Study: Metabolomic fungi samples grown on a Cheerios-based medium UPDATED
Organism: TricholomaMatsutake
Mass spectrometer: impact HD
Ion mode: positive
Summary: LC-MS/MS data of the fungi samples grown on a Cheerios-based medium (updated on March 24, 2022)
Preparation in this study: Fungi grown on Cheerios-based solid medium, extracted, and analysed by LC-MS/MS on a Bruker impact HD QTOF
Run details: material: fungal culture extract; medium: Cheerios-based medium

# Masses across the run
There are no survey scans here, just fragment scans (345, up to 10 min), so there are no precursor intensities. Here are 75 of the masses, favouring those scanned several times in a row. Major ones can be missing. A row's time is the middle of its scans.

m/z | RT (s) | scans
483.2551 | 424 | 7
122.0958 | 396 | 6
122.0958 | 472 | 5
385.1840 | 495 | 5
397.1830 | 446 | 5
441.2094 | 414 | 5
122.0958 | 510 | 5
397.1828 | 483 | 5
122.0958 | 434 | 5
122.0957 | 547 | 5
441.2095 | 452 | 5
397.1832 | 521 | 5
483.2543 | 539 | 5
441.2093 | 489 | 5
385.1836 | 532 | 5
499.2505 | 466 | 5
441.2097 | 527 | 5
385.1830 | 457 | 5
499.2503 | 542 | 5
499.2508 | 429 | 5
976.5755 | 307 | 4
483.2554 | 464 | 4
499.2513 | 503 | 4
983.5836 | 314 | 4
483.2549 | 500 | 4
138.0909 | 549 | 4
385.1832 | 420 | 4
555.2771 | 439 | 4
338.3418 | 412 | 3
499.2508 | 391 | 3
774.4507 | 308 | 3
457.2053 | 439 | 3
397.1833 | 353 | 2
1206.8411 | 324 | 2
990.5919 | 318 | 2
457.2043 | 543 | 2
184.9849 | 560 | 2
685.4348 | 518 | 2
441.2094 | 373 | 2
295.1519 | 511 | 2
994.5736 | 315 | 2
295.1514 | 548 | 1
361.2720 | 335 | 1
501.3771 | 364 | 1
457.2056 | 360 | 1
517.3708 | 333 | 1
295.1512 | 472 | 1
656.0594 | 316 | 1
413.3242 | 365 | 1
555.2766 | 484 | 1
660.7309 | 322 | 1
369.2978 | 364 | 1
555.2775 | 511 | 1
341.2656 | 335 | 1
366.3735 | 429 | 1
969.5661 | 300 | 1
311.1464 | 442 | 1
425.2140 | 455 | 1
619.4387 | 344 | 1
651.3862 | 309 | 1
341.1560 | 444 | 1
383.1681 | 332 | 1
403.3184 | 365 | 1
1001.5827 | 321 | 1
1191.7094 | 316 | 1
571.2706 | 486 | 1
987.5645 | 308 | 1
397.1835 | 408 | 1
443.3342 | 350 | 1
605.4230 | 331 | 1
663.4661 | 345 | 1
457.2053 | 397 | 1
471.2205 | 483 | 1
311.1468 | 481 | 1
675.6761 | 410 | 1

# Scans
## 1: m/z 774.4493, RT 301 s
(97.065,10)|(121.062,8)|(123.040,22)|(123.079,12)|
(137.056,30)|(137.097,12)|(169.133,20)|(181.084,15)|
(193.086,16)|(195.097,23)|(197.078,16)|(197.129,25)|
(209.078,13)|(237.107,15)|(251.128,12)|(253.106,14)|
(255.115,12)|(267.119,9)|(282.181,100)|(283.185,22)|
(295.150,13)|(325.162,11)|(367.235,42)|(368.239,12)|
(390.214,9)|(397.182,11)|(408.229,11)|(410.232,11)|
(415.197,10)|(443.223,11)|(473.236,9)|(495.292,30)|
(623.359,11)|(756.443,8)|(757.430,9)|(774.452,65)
Ion C37H60N9O9+, likely [M+H]+ of C37H59N9O9; structure open. (p = 0.77).
Peak formulas, by exact mass: 774.452 C37H60N9O9+ precursor; 756.443 C37H58N9O8+; 623.359 C31H51N4O9+; 282.181 C14H24N3O3+; 197.129 C10H17N2O2+; 169.133 C9H17N2O+; 97.065 C6H9O+
Candidates for C37H59N9O9 [M+H]+, with the chance of each: CC(C)C(NC(=O)C1CCCN1)C(=O)NC(C)(C)C(=O)NC(C)(C)C(=O)NC(CCC(N)=O)C(=O)NC(CCC(N)=O)C(=O)NC(CO)Cc1ccccc1 32%; something else 68%

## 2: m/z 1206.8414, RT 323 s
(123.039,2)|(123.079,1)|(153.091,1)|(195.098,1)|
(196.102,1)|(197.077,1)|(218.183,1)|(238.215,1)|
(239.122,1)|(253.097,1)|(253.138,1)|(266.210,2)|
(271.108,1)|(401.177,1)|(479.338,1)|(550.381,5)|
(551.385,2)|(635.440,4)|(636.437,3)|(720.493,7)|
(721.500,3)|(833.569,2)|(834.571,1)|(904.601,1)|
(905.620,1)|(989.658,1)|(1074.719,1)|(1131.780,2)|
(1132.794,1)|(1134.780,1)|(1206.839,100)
Ion C61H112N11O13+, likely [M+H]+ of C61H111N11O13; structure open. (p = 0.96). Class: Carboxylic acids and derivatives.
Peak formulas, by exact mass: 1206.839 C61H112N11O13+ precursor; 1132.794 C59H106N9O12+; 271.108 C15H15N2O3+; 253.138 C9H21N2O6+; 253.097 C15H13N2O2+; 153.091 C9H13O2+
Candidates for C61H111N11O13 [M+H]+, with the chance of each: Trichopolyn I, CCCCCCCCC(C)C(=O)N1CCCC1C(=O)NC(CC(C)CC(O)CC(=O)CC)C(=O)NC(C)C(=O)NC(C)(C)C(=O)NC(C)(C)C(=O)NC(C(=O)NC(C)C(=O)NC(C)(C)C(=O)NC(C)(C)C(=O)NC(C)CN(C)CCO)C(C)CC 45%; something else 55%

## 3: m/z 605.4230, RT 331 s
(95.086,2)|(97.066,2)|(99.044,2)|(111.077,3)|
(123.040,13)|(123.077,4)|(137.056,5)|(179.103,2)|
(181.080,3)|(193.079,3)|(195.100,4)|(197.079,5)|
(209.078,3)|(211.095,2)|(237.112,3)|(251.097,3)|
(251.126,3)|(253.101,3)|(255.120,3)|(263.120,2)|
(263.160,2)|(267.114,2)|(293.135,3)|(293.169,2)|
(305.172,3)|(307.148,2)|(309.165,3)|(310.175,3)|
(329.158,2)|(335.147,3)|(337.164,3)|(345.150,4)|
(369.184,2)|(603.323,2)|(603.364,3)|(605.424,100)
Tentatively Polidocanol, CCCCCCCCCCCCOCCOCCOCCOCCOCCOCCOCCOCCOCCO or a related isomer (C30H62O10, [M+Na]+). This ion alone may not settle the call. (p = 0.69).
Peak formulas, by exact mass: 605.424 C30H62NaO10+ precursor; 111.077 C5H12NaO+; 99.044 C5H7O2+; 97.066 C6H9O+; 95.086 C7H11+

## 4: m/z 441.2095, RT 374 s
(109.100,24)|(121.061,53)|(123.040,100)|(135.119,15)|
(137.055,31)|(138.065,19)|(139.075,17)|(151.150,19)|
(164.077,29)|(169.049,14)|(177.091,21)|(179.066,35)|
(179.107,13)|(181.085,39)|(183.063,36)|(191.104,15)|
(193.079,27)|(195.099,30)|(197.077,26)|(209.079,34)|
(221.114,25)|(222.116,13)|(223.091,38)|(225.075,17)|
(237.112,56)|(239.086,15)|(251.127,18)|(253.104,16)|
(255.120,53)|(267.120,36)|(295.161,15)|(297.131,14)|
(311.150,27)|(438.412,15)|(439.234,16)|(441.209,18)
Ion C20H34NaO9+, likely [M+Na]+ of C20H34O9; structure open. A better scan would help confirm this. (p = 0.81).
Peak formulas, by exact mass: 441.209 C20H34NaO9+ precursor; 311.150 C16H23O6+; 253.104 C11H18NaO5+; 251.127 C14H19O4+; 225.075 C11H13O5+; 221.114 C11H18NaO3+; 191.104 C10H16NaO2+; 177.091 C11H13O2+; 169.049 C8H9O4+; 139.075 C8H11O2+; 109.100 C8H13+

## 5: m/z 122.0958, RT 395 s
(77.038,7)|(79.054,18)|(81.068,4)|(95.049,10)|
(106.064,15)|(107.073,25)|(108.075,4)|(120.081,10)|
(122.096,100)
Ion C8H12N+, likely [M+H]+ of C8H11N; structure open. (p = 0.89).
Peak formulas, by exact mass: 122.096 C8H12N+ precursor; 107.073 C7H9N+•; 106.064 C7H8N+; 79.054 C6H7+; 77.038 C6H5+
Candidates for C8H11N [M+H]+, with the chance of each: 2,4,6-Trimethylpyridine, Cc1cc(C)nc(C)c1 21%; 3,5-Xylidine, Cc1cc(C)cc(N)c1 4%; 2,3-Xylidine, Cc1cccc(N)c1C 3%; 2,4-Dimethylaniline, Cc1ccc(N)c(C)c1 3%; something else 69%

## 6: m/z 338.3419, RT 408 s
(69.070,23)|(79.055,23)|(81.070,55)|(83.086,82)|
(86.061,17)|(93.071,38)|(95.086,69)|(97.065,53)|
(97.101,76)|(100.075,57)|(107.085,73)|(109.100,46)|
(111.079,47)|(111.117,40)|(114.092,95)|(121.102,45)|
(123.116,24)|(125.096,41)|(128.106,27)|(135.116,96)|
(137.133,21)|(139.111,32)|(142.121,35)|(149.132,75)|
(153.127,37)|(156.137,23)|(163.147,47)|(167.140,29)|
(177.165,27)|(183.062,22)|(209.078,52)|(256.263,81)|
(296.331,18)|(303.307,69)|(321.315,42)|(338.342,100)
C22H43NO, [M+H]+: FA 22:1 amide or an isomer (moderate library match). Class: fatty acid amide.
Peak formulas, by exact mass: 338.342 C22H44NO+ precursor; 321.315 C22H41O+; 163.147 C12H19+; 156.137 C9H18NO+; 153.127 C10H17O+; 149.132 C11H17+; 142.121 C8H16NO+; 139.111 C9H15O+; 137.133 C10H17+; 135.116 C10H15+; 128.106 C7H14NO+; 125.096 C8H13O+; 123.116 C9H15+; 121.102 C9H13+; 114.092 C6H12NO+; 111.117 C8H15+; 111.079 C7H11O+; 107.085 C8H11+; 100.075 C5H10NO+; 97.101 C7H13+; 97.065 C6H9O+; 95.086 C7H11+; 93.071 C7H9+; 86.061 C4H8NO+; 83.086 C6H11+; 81.070 C6H9+; 69.070 C5H9+

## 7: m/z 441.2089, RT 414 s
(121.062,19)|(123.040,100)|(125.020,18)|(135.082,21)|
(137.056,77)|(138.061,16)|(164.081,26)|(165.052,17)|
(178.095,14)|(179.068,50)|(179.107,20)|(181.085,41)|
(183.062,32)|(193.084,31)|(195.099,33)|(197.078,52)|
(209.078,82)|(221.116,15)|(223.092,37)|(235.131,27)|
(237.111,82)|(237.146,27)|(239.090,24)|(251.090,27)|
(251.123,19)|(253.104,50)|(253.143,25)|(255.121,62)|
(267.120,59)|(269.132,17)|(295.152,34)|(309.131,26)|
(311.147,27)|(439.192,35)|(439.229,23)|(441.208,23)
Ion C20H34NaO9+, likely [M+Na]+ of C20H34O9; structure open. A better scan would help confirm this. (p = 0.80).
Peak formulas, by exact mass: 441.208 C20H34NaO9+ precursor; 309.131 C14H22NaO6+; 253.143 C14H21O4+; 253.104 C11H18NaO5+; 251.123 C12H20NaO4+; 251.090 C11H16NaO5+; 237.146 C12H22NaO3+; 125.020 C4H6NaO3+

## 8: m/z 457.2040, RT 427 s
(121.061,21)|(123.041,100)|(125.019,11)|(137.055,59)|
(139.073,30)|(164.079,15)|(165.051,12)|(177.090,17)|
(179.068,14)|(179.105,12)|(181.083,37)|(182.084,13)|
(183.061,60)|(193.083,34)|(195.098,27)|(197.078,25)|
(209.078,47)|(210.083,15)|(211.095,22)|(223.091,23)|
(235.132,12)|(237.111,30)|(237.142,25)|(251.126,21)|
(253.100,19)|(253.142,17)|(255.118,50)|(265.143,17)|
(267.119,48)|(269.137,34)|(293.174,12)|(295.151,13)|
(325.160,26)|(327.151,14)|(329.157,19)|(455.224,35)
Ion C20H34NaO10+, likely [M+Na]+ of C20H34O10; structure open. A better scan would help confirm this. (p = 0.78).
Peak formulas, by exact mass: 325.160 C15H26NaO6+; 265.143 C15H21O4+; 139.073 C6H12NaO2+

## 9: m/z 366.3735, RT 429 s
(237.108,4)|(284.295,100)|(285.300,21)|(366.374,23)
Tentatively N-cyclohexyloctadecanamide, CCCCCCCCCCCCCCCCCC(=O)NC1CCCCC1 or a related isomer (C24H47NO, [M+H]+). A better scan would help confirm this. (p = 0.68).
Peak formulas, by exact mass: 366.374 C24H48NO+ precursor; 284.295 C18H38NO+

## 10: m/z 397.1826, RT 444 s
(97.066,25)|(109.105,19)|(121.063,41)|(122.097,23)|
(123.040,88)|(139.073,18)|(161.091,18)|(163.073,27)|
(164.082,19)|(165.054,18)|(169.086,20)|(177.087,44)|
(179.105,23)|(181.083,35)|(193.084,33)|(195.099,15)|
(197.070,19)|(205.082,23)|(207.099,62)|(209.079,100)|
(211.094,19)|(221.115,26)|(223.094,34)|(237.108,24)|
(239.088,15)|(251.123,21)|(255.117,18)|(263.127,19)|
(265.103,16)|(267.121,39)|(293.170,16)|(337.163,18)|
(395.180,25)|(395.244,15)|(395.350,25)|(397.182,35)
Ion C18H30NaO8+, likely [M+Na]+ of C18H30O8; structure open. A better scan would help confirm this. (p = 0.84).
Peak formulas, by exact mass: 397.182 C18H30NaO8+ precursor; 293.170 C15H26NaO4+; 265.103 C12H18NaO5+; 251.123 C12H20NaO4+; 239.088 C10H16NaO5+; 221.115 C11H18NaO3+; 207.099 C10H16NaO3+; 205.082 C10H14NaO3+; 177.087 C9H14NaO2+; 169.086 C9H13O3+; 163.073 C8H12NaO2+; 139.073 C6H12NaO2+; 97.066 C6H9O+

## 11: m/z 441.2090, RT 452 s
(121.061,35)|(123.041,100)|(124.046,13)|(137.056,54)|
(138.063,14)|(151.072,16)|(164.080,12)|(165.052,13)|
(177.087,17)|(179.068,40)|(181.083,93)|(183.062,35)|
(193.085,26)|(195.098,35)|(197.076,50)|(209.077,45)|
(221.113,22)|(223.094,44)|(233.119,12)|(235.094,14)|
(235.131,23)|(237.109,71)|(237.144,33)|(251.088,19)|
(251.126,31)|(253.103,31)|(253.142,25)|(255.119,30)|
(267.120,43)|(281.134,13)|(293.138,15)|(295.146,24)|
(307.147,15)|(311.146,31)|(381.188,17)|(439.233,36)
Ion C20H34NaO9+, likely [M+Na]+ of C20H34O9; structure open. A better scan would help confirm this. (p = 0.81).
Peak formulas, by exact mass: 381.188 C18H30NaO7+; 311.146 C14H24NaO6+; 281.134 C13H22NaO5+; 253.103 C11H18NaO5+; 251.088 C11H16NaO5+; 235.094 C11H16NaO4+; 221.113 C11H18NaO3+; 177.087 C9H14NaO2+; 151.072 C7H12NaO2+

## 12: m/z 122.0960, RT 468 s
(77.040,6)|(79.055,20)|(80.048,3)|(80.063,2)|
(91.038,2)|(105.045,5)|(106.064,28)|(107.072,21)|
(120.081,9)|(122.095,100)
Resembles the [M+H]+ spectrum of 3,4-Diaminotoluene (Cc1ccc(N)c(N)c1, m/z 123.0917); the precursor differs by +CH -N. That gives C8H11N ([M+H]+). The formula is firmer than the structure.
Peak formulas, by exact mass: 122.095 C8H12N+ precursor; 107.072 C7H9N+•; 106.064 C7H8N+; 80.048 C5H6N+; 79.055 C6H7+; 77.040 C6H5+

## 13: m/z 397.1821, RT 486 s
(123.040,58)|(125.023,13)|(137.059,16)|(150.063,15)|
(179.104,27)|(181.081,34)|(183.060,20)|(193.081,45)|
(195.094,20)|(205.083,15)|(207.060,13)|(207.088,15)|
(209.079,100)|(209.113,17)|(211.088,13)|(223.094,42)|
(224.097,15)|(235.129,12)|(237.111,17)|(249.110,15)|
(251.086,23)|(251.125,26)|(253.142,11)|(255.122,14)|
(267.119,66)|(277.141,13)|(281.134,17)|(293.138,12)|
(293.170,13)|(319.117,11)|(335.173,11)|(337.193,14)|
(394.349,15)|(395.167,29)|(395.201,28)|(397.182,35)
Ion C18H30NaO8+, likely [M+Na]+ of C18H30O8; structure open. A better scan would help confirm this. (p = 0.82).
Peak formulas, by exact mass: 397.182 C18H30NaO8+ precursor; 293.170 C15H26NaO4+; 293.138 C16H21O5+; 281.134 C13H22NaO5+; 277.141 C14H22NaO4+; 251.125 C12H20NaO4+; 249.110 C12H18NaO4+; 209.113 C10H18NaO3+; 205.083 C10H14NaO3+; 125.023 C6H5O3+

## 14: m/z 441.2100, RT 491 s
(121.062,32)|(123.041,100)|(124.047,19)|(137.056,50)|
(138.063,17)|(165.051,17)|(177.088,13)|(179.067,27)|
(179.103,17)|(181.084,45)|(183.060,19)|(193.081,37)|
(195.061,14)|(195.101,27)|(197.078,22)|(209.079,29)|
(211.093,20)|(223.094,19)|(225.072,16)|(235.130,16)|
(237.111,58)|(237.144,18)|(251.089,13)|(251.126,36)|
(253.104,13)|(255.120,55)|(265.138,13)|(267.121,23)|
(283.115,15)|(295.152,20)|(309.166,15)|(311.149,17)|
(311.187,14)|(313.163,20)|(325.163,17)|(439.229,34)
Ion C20H34NaO9+, likely [M+Na]+ of C20H34O9; structure open. A better scan would help confirm this. (p = 0.80).
Peak formulas, by exact mass: 311.149 C16H23O6+; 309.166 C15H26NaO5+; 253.104 C11H18NaO5+; 251.089 C11H16NaO5+; 237.144 C12H22NaO3+; 225.072 C9H14NaO5+; 211.093 C9H16NaO4+; 195.061 C8H12NaO4+; 177.088 C9H14NaO2+

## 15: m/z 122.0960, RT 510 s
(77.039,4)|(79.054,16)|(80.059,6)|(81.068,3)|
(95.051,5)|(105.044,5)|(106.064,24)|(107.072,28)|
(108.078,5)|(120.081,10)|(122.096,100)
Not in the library, but it fragments like 3,5-Dimethylpyridine (Cc1cncc(C)c1) offset by +14.0157 = +CH2. So [M+H]+ of C8H11N. Most simply one more CH2 (methylated form or homolog), position undetermined. The link is tentative.
Peak formulas, by exact mass: 122.096 C8H12N+ precursor; 107.072 C7H9N+•; 106.064 C7H8N+; 79.054 C6H7+; 77.039 C6H5+

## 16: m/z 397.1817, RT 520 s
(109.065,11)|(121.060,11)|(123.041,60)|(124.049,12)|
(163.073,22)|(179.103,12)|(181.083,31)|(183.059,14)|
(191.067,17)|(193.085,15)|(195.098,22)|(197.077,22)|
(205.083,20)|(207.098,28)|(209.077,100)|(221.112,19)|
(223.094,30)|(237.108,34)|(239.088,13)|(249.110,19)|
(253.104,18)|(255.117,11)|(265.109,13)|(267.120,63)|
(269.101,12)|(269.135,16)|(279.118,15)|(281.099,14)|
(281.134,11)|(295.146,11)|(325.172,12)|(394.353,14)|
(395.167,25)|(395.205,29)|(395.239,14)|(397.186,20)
Ion C18H30NaO8+, likely [M+Na]+ of C18H30O8; structure open. A better scan would help confirm this. (p = 0.81).
Peak formulas, by exact mass: 397.186 C18H30NaO8+ precursor; 281.134 C13H22NaO5+; 281.099 C12H18NaO6+; 279.118 C13H20NaO5+; 269.135 C12H22NaO5+; 269.101 C13H17O6+; 253.104 C11H18NaO5+; 249.110 C12H18NaO4+; 239.088 C10H16NaO5+; 207.098 C10H16NaO3+; 205.083 C10H14NaO3+; 191.067 C9H12NaO3+; 163.073 C8H12NaO2+; 109.065 C7H9O+

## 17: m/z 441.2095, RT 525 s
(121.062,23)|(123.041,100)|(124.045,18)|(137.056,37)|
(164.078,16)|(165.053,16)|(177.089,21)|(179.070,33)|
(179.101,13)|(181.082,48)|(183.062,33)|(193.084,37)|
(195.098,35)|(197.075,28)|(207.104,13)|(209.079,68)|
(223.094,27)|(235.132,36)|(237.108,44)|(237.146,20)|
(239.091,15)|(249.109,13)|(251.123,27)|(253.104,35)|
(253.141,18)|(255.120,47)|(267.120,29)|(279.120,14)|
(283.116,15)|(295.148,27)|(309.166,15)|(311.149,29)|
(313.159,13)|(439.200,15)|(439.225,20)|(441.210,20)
Ion C20H34NaO9+, likely [M+Na]+ of C20H34O9; structure open. A better scan would help confirm this. (p = 0.81).
Peak formulas, by exact mass: 441.210 C20H34NaO9+ precursor; 313.159 C14H26NaO6+; 311.149 C16H23O6+; 309.166 C15H26NaO5+; 279.120 C13H20NaO5+; 253.104 C11H18NaO5+; 251.123 C12H20NaO4+; 249.109 C12H18NaO4+; 239.091 C12H15O5+

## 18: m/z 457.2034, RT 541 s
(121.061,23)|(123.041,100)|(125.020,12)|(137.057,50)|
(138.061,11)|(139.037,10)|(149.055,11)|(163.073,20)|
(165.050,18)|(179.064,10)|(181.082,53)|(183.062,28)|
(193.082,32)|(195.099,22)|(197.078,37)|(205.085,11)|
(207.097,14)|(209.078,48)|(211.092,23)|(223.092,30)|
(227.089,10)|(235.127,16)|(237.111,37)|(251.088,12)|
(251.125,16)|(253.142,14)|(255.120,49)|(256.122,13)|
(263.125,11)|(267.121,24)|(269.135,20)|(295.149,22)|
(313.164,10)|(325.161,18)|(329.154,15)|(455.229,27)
Ion C20H34NaO10+, likely [M+Na]+ of C20H34O10; structure open. A better scan would help confirm this. (p = 0.80).
Peak formulas, by exact mass: 329.154 C14H26NaO7+; 325.161 C15H26NaO6+; 313.164 C16H25O6+; 269.135 C12H22NaO5+; 263.125 C13H20NaO4+; 251.125 C12H20NaO4+; 251.088 C11H16NaO5+; 227.089 C9H16NaO5+; 211.092 C9H16NaO4+; 207.097 C10H16NaO3+; 205.085 C12H13O3+; 163.073 C8H12NaO2+; 139.037 C5H8NaO3+; 125.020 C4H6NaO3+

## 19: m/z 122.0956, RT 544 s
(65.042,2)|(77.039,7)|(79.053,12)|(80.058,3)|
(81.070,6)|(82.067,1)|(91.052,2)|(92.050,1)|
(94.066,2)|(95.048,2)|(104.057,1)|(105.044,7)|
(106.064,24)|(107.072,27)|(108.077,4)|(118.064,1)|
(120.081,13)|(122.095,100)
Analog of 3,5-Dimethylpyridine (Cc1cncc(C)c1); mass difference +14.0157, +CH2. That gives C8H11N ([M+H]+). Most simply one more CH2 (methylated form or homolog), position undetermined. The link is tentative.
Peak formulas, by exact mass: 122.095 C8H12N+ precursor; 107.072 C7H9N+•; 106.064 C7H8N+; 92.050 C6H6N+; 81.070 C6H9+; 79.053 C6H7+; 77.039 C6H5+

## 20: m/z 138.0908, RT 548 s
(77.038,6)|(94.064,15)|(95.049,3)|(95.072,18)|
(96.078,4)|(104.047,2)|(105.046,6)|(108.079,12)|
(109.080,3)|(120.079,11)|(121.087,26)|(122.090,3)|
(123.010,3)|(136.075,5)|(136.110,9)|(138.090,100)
Ion C8H12NO+, likely [M+H]+ of C8H11NO; structure open. (p = 0.89).
Peak formulas, by exact mass: 138.090 C8H12NO+ precursor; 121.087 C8H11N+•; 120.079 C8H10N+; 108.079 C7H10N+; 95.049 C6H7O+; 94.064 C6H8N+; 77.038 C6H5+

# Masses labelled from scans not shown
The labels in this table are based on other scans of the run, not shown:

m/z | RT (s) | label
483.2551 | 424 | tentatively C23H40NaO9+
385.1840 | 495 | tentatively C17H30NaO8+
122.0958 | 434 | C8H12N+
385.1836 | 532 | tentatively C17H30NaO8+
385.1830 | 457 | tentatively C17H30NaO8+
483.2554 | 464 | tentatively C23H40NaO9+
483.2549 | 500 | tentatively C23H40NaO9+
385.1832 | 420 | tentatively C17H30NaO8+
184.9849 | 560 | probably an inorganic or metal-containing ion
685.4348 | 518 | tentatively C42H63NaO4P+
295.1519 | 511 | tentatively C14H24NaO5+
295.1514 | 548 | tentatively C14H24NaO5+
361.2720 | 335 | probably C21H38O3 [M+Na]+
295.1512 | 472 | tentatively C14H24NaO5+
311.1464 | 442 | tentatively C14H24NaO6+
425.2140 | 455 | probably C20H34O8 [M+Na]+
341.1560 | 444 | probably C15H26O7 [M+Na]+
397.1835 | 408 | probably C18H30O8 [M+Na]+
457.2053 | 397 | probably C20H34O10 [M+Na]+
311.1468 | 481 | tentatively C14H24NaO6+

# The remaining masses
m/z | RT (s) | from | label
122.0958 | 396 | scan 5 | probably C8H11N [M+H]+
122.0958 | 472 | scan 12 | probably C8H11N [M+H]+
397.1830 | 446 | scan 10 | probably C18H30O8 [M+Na]+
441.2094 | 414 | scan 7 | probably C20H34O9 [M+Na]+
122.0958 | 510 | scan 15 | probably C8H11N [M+H]+
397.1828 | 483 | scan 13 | probably C18H30O8 [M+Na]+
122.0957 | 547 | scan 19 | probably C8H11N [M+H]+
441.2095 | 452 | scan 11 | probably C20H34O9 [M+Na]+
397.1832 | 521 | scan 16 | probably C18H30O8 [M+Na]+
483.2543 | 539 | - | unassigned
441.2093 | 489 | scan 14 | probably C20H34O9 [M+Na]+
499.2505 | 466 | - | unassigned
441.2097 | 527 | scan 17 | probably C20H34O9 [M+Na]+
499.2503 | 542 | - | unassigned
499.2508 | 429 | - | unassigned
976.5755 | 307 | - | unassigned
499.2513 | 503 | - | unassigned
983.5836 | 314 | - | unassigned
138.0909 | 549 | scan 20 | probably C8H11NO [M+H]+
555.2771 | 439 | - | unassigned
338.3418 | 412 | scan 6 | tentatively FA 22:1 amide or an isomer, C22H43NO [M+H]+, usually a lab contaminant
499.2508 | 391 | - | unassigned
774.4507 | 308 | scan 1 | probably C37H59N9O9 [M+H]+
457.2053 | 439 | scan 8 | probably C20H34O10 [M+Na]+
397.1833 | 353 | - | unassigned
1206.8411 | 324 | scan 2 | probably C61H111N11O13 [M+H]+
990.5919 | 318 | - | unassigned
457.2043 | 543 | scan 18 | probably C20H34O10 [M+Na]+
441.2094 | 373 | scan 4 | probably C20H34O9 [M+Na]+
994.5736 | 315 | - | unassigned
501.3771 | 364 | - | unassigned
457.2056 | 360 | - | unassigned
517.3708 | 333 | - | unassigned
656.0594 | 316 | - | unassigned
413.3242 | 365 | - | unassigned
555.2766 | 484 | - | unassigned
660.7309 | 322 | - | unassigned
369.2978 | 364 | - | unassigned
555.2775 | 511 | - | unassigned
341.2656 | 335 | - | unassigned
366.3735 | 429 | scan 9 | tentatively N-cyclohexyloctadecanamide or an isomer, C24H47NO [M+H]+, usually a lab contaminant
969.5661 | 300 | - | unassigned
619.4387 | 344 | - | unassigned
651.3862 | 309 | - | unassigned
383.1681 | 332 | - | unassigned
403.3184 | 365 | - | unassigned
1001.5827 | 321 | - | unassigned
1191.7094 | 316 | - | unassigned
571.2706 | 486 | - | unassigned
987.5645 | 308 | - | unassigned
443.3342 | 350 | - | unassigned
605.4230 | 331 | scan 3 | tentatively Polidocanol or an isomer, C30H62O10 [M+Na]+, usually a lab contaminant
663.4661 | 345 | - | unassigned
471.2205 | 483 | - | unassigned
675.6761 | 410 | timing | probably [2M+H]+ of the molecule that gives 338.3418 (tentatively FA 22:1 amide or an isomer), usually a lab contaminant

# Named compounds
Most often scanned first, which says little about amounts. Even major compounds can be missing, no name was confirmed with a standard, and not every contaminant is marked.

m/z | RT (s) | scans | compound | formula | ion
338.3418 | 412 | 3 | tentatively FA 22:1 amide or an isomer, usually a lab contaminant | C22H43NO | [M+H]+
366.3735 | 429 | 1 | tentatively N-cyclohexyloctadecanamide or an isomer, usually a lab contaminant | C24H47NO | [M+H]+
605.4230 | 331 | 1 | tentatively Polidocanol or an isomer, usually a lab contaminant | C30H62O10 | [M+Na]+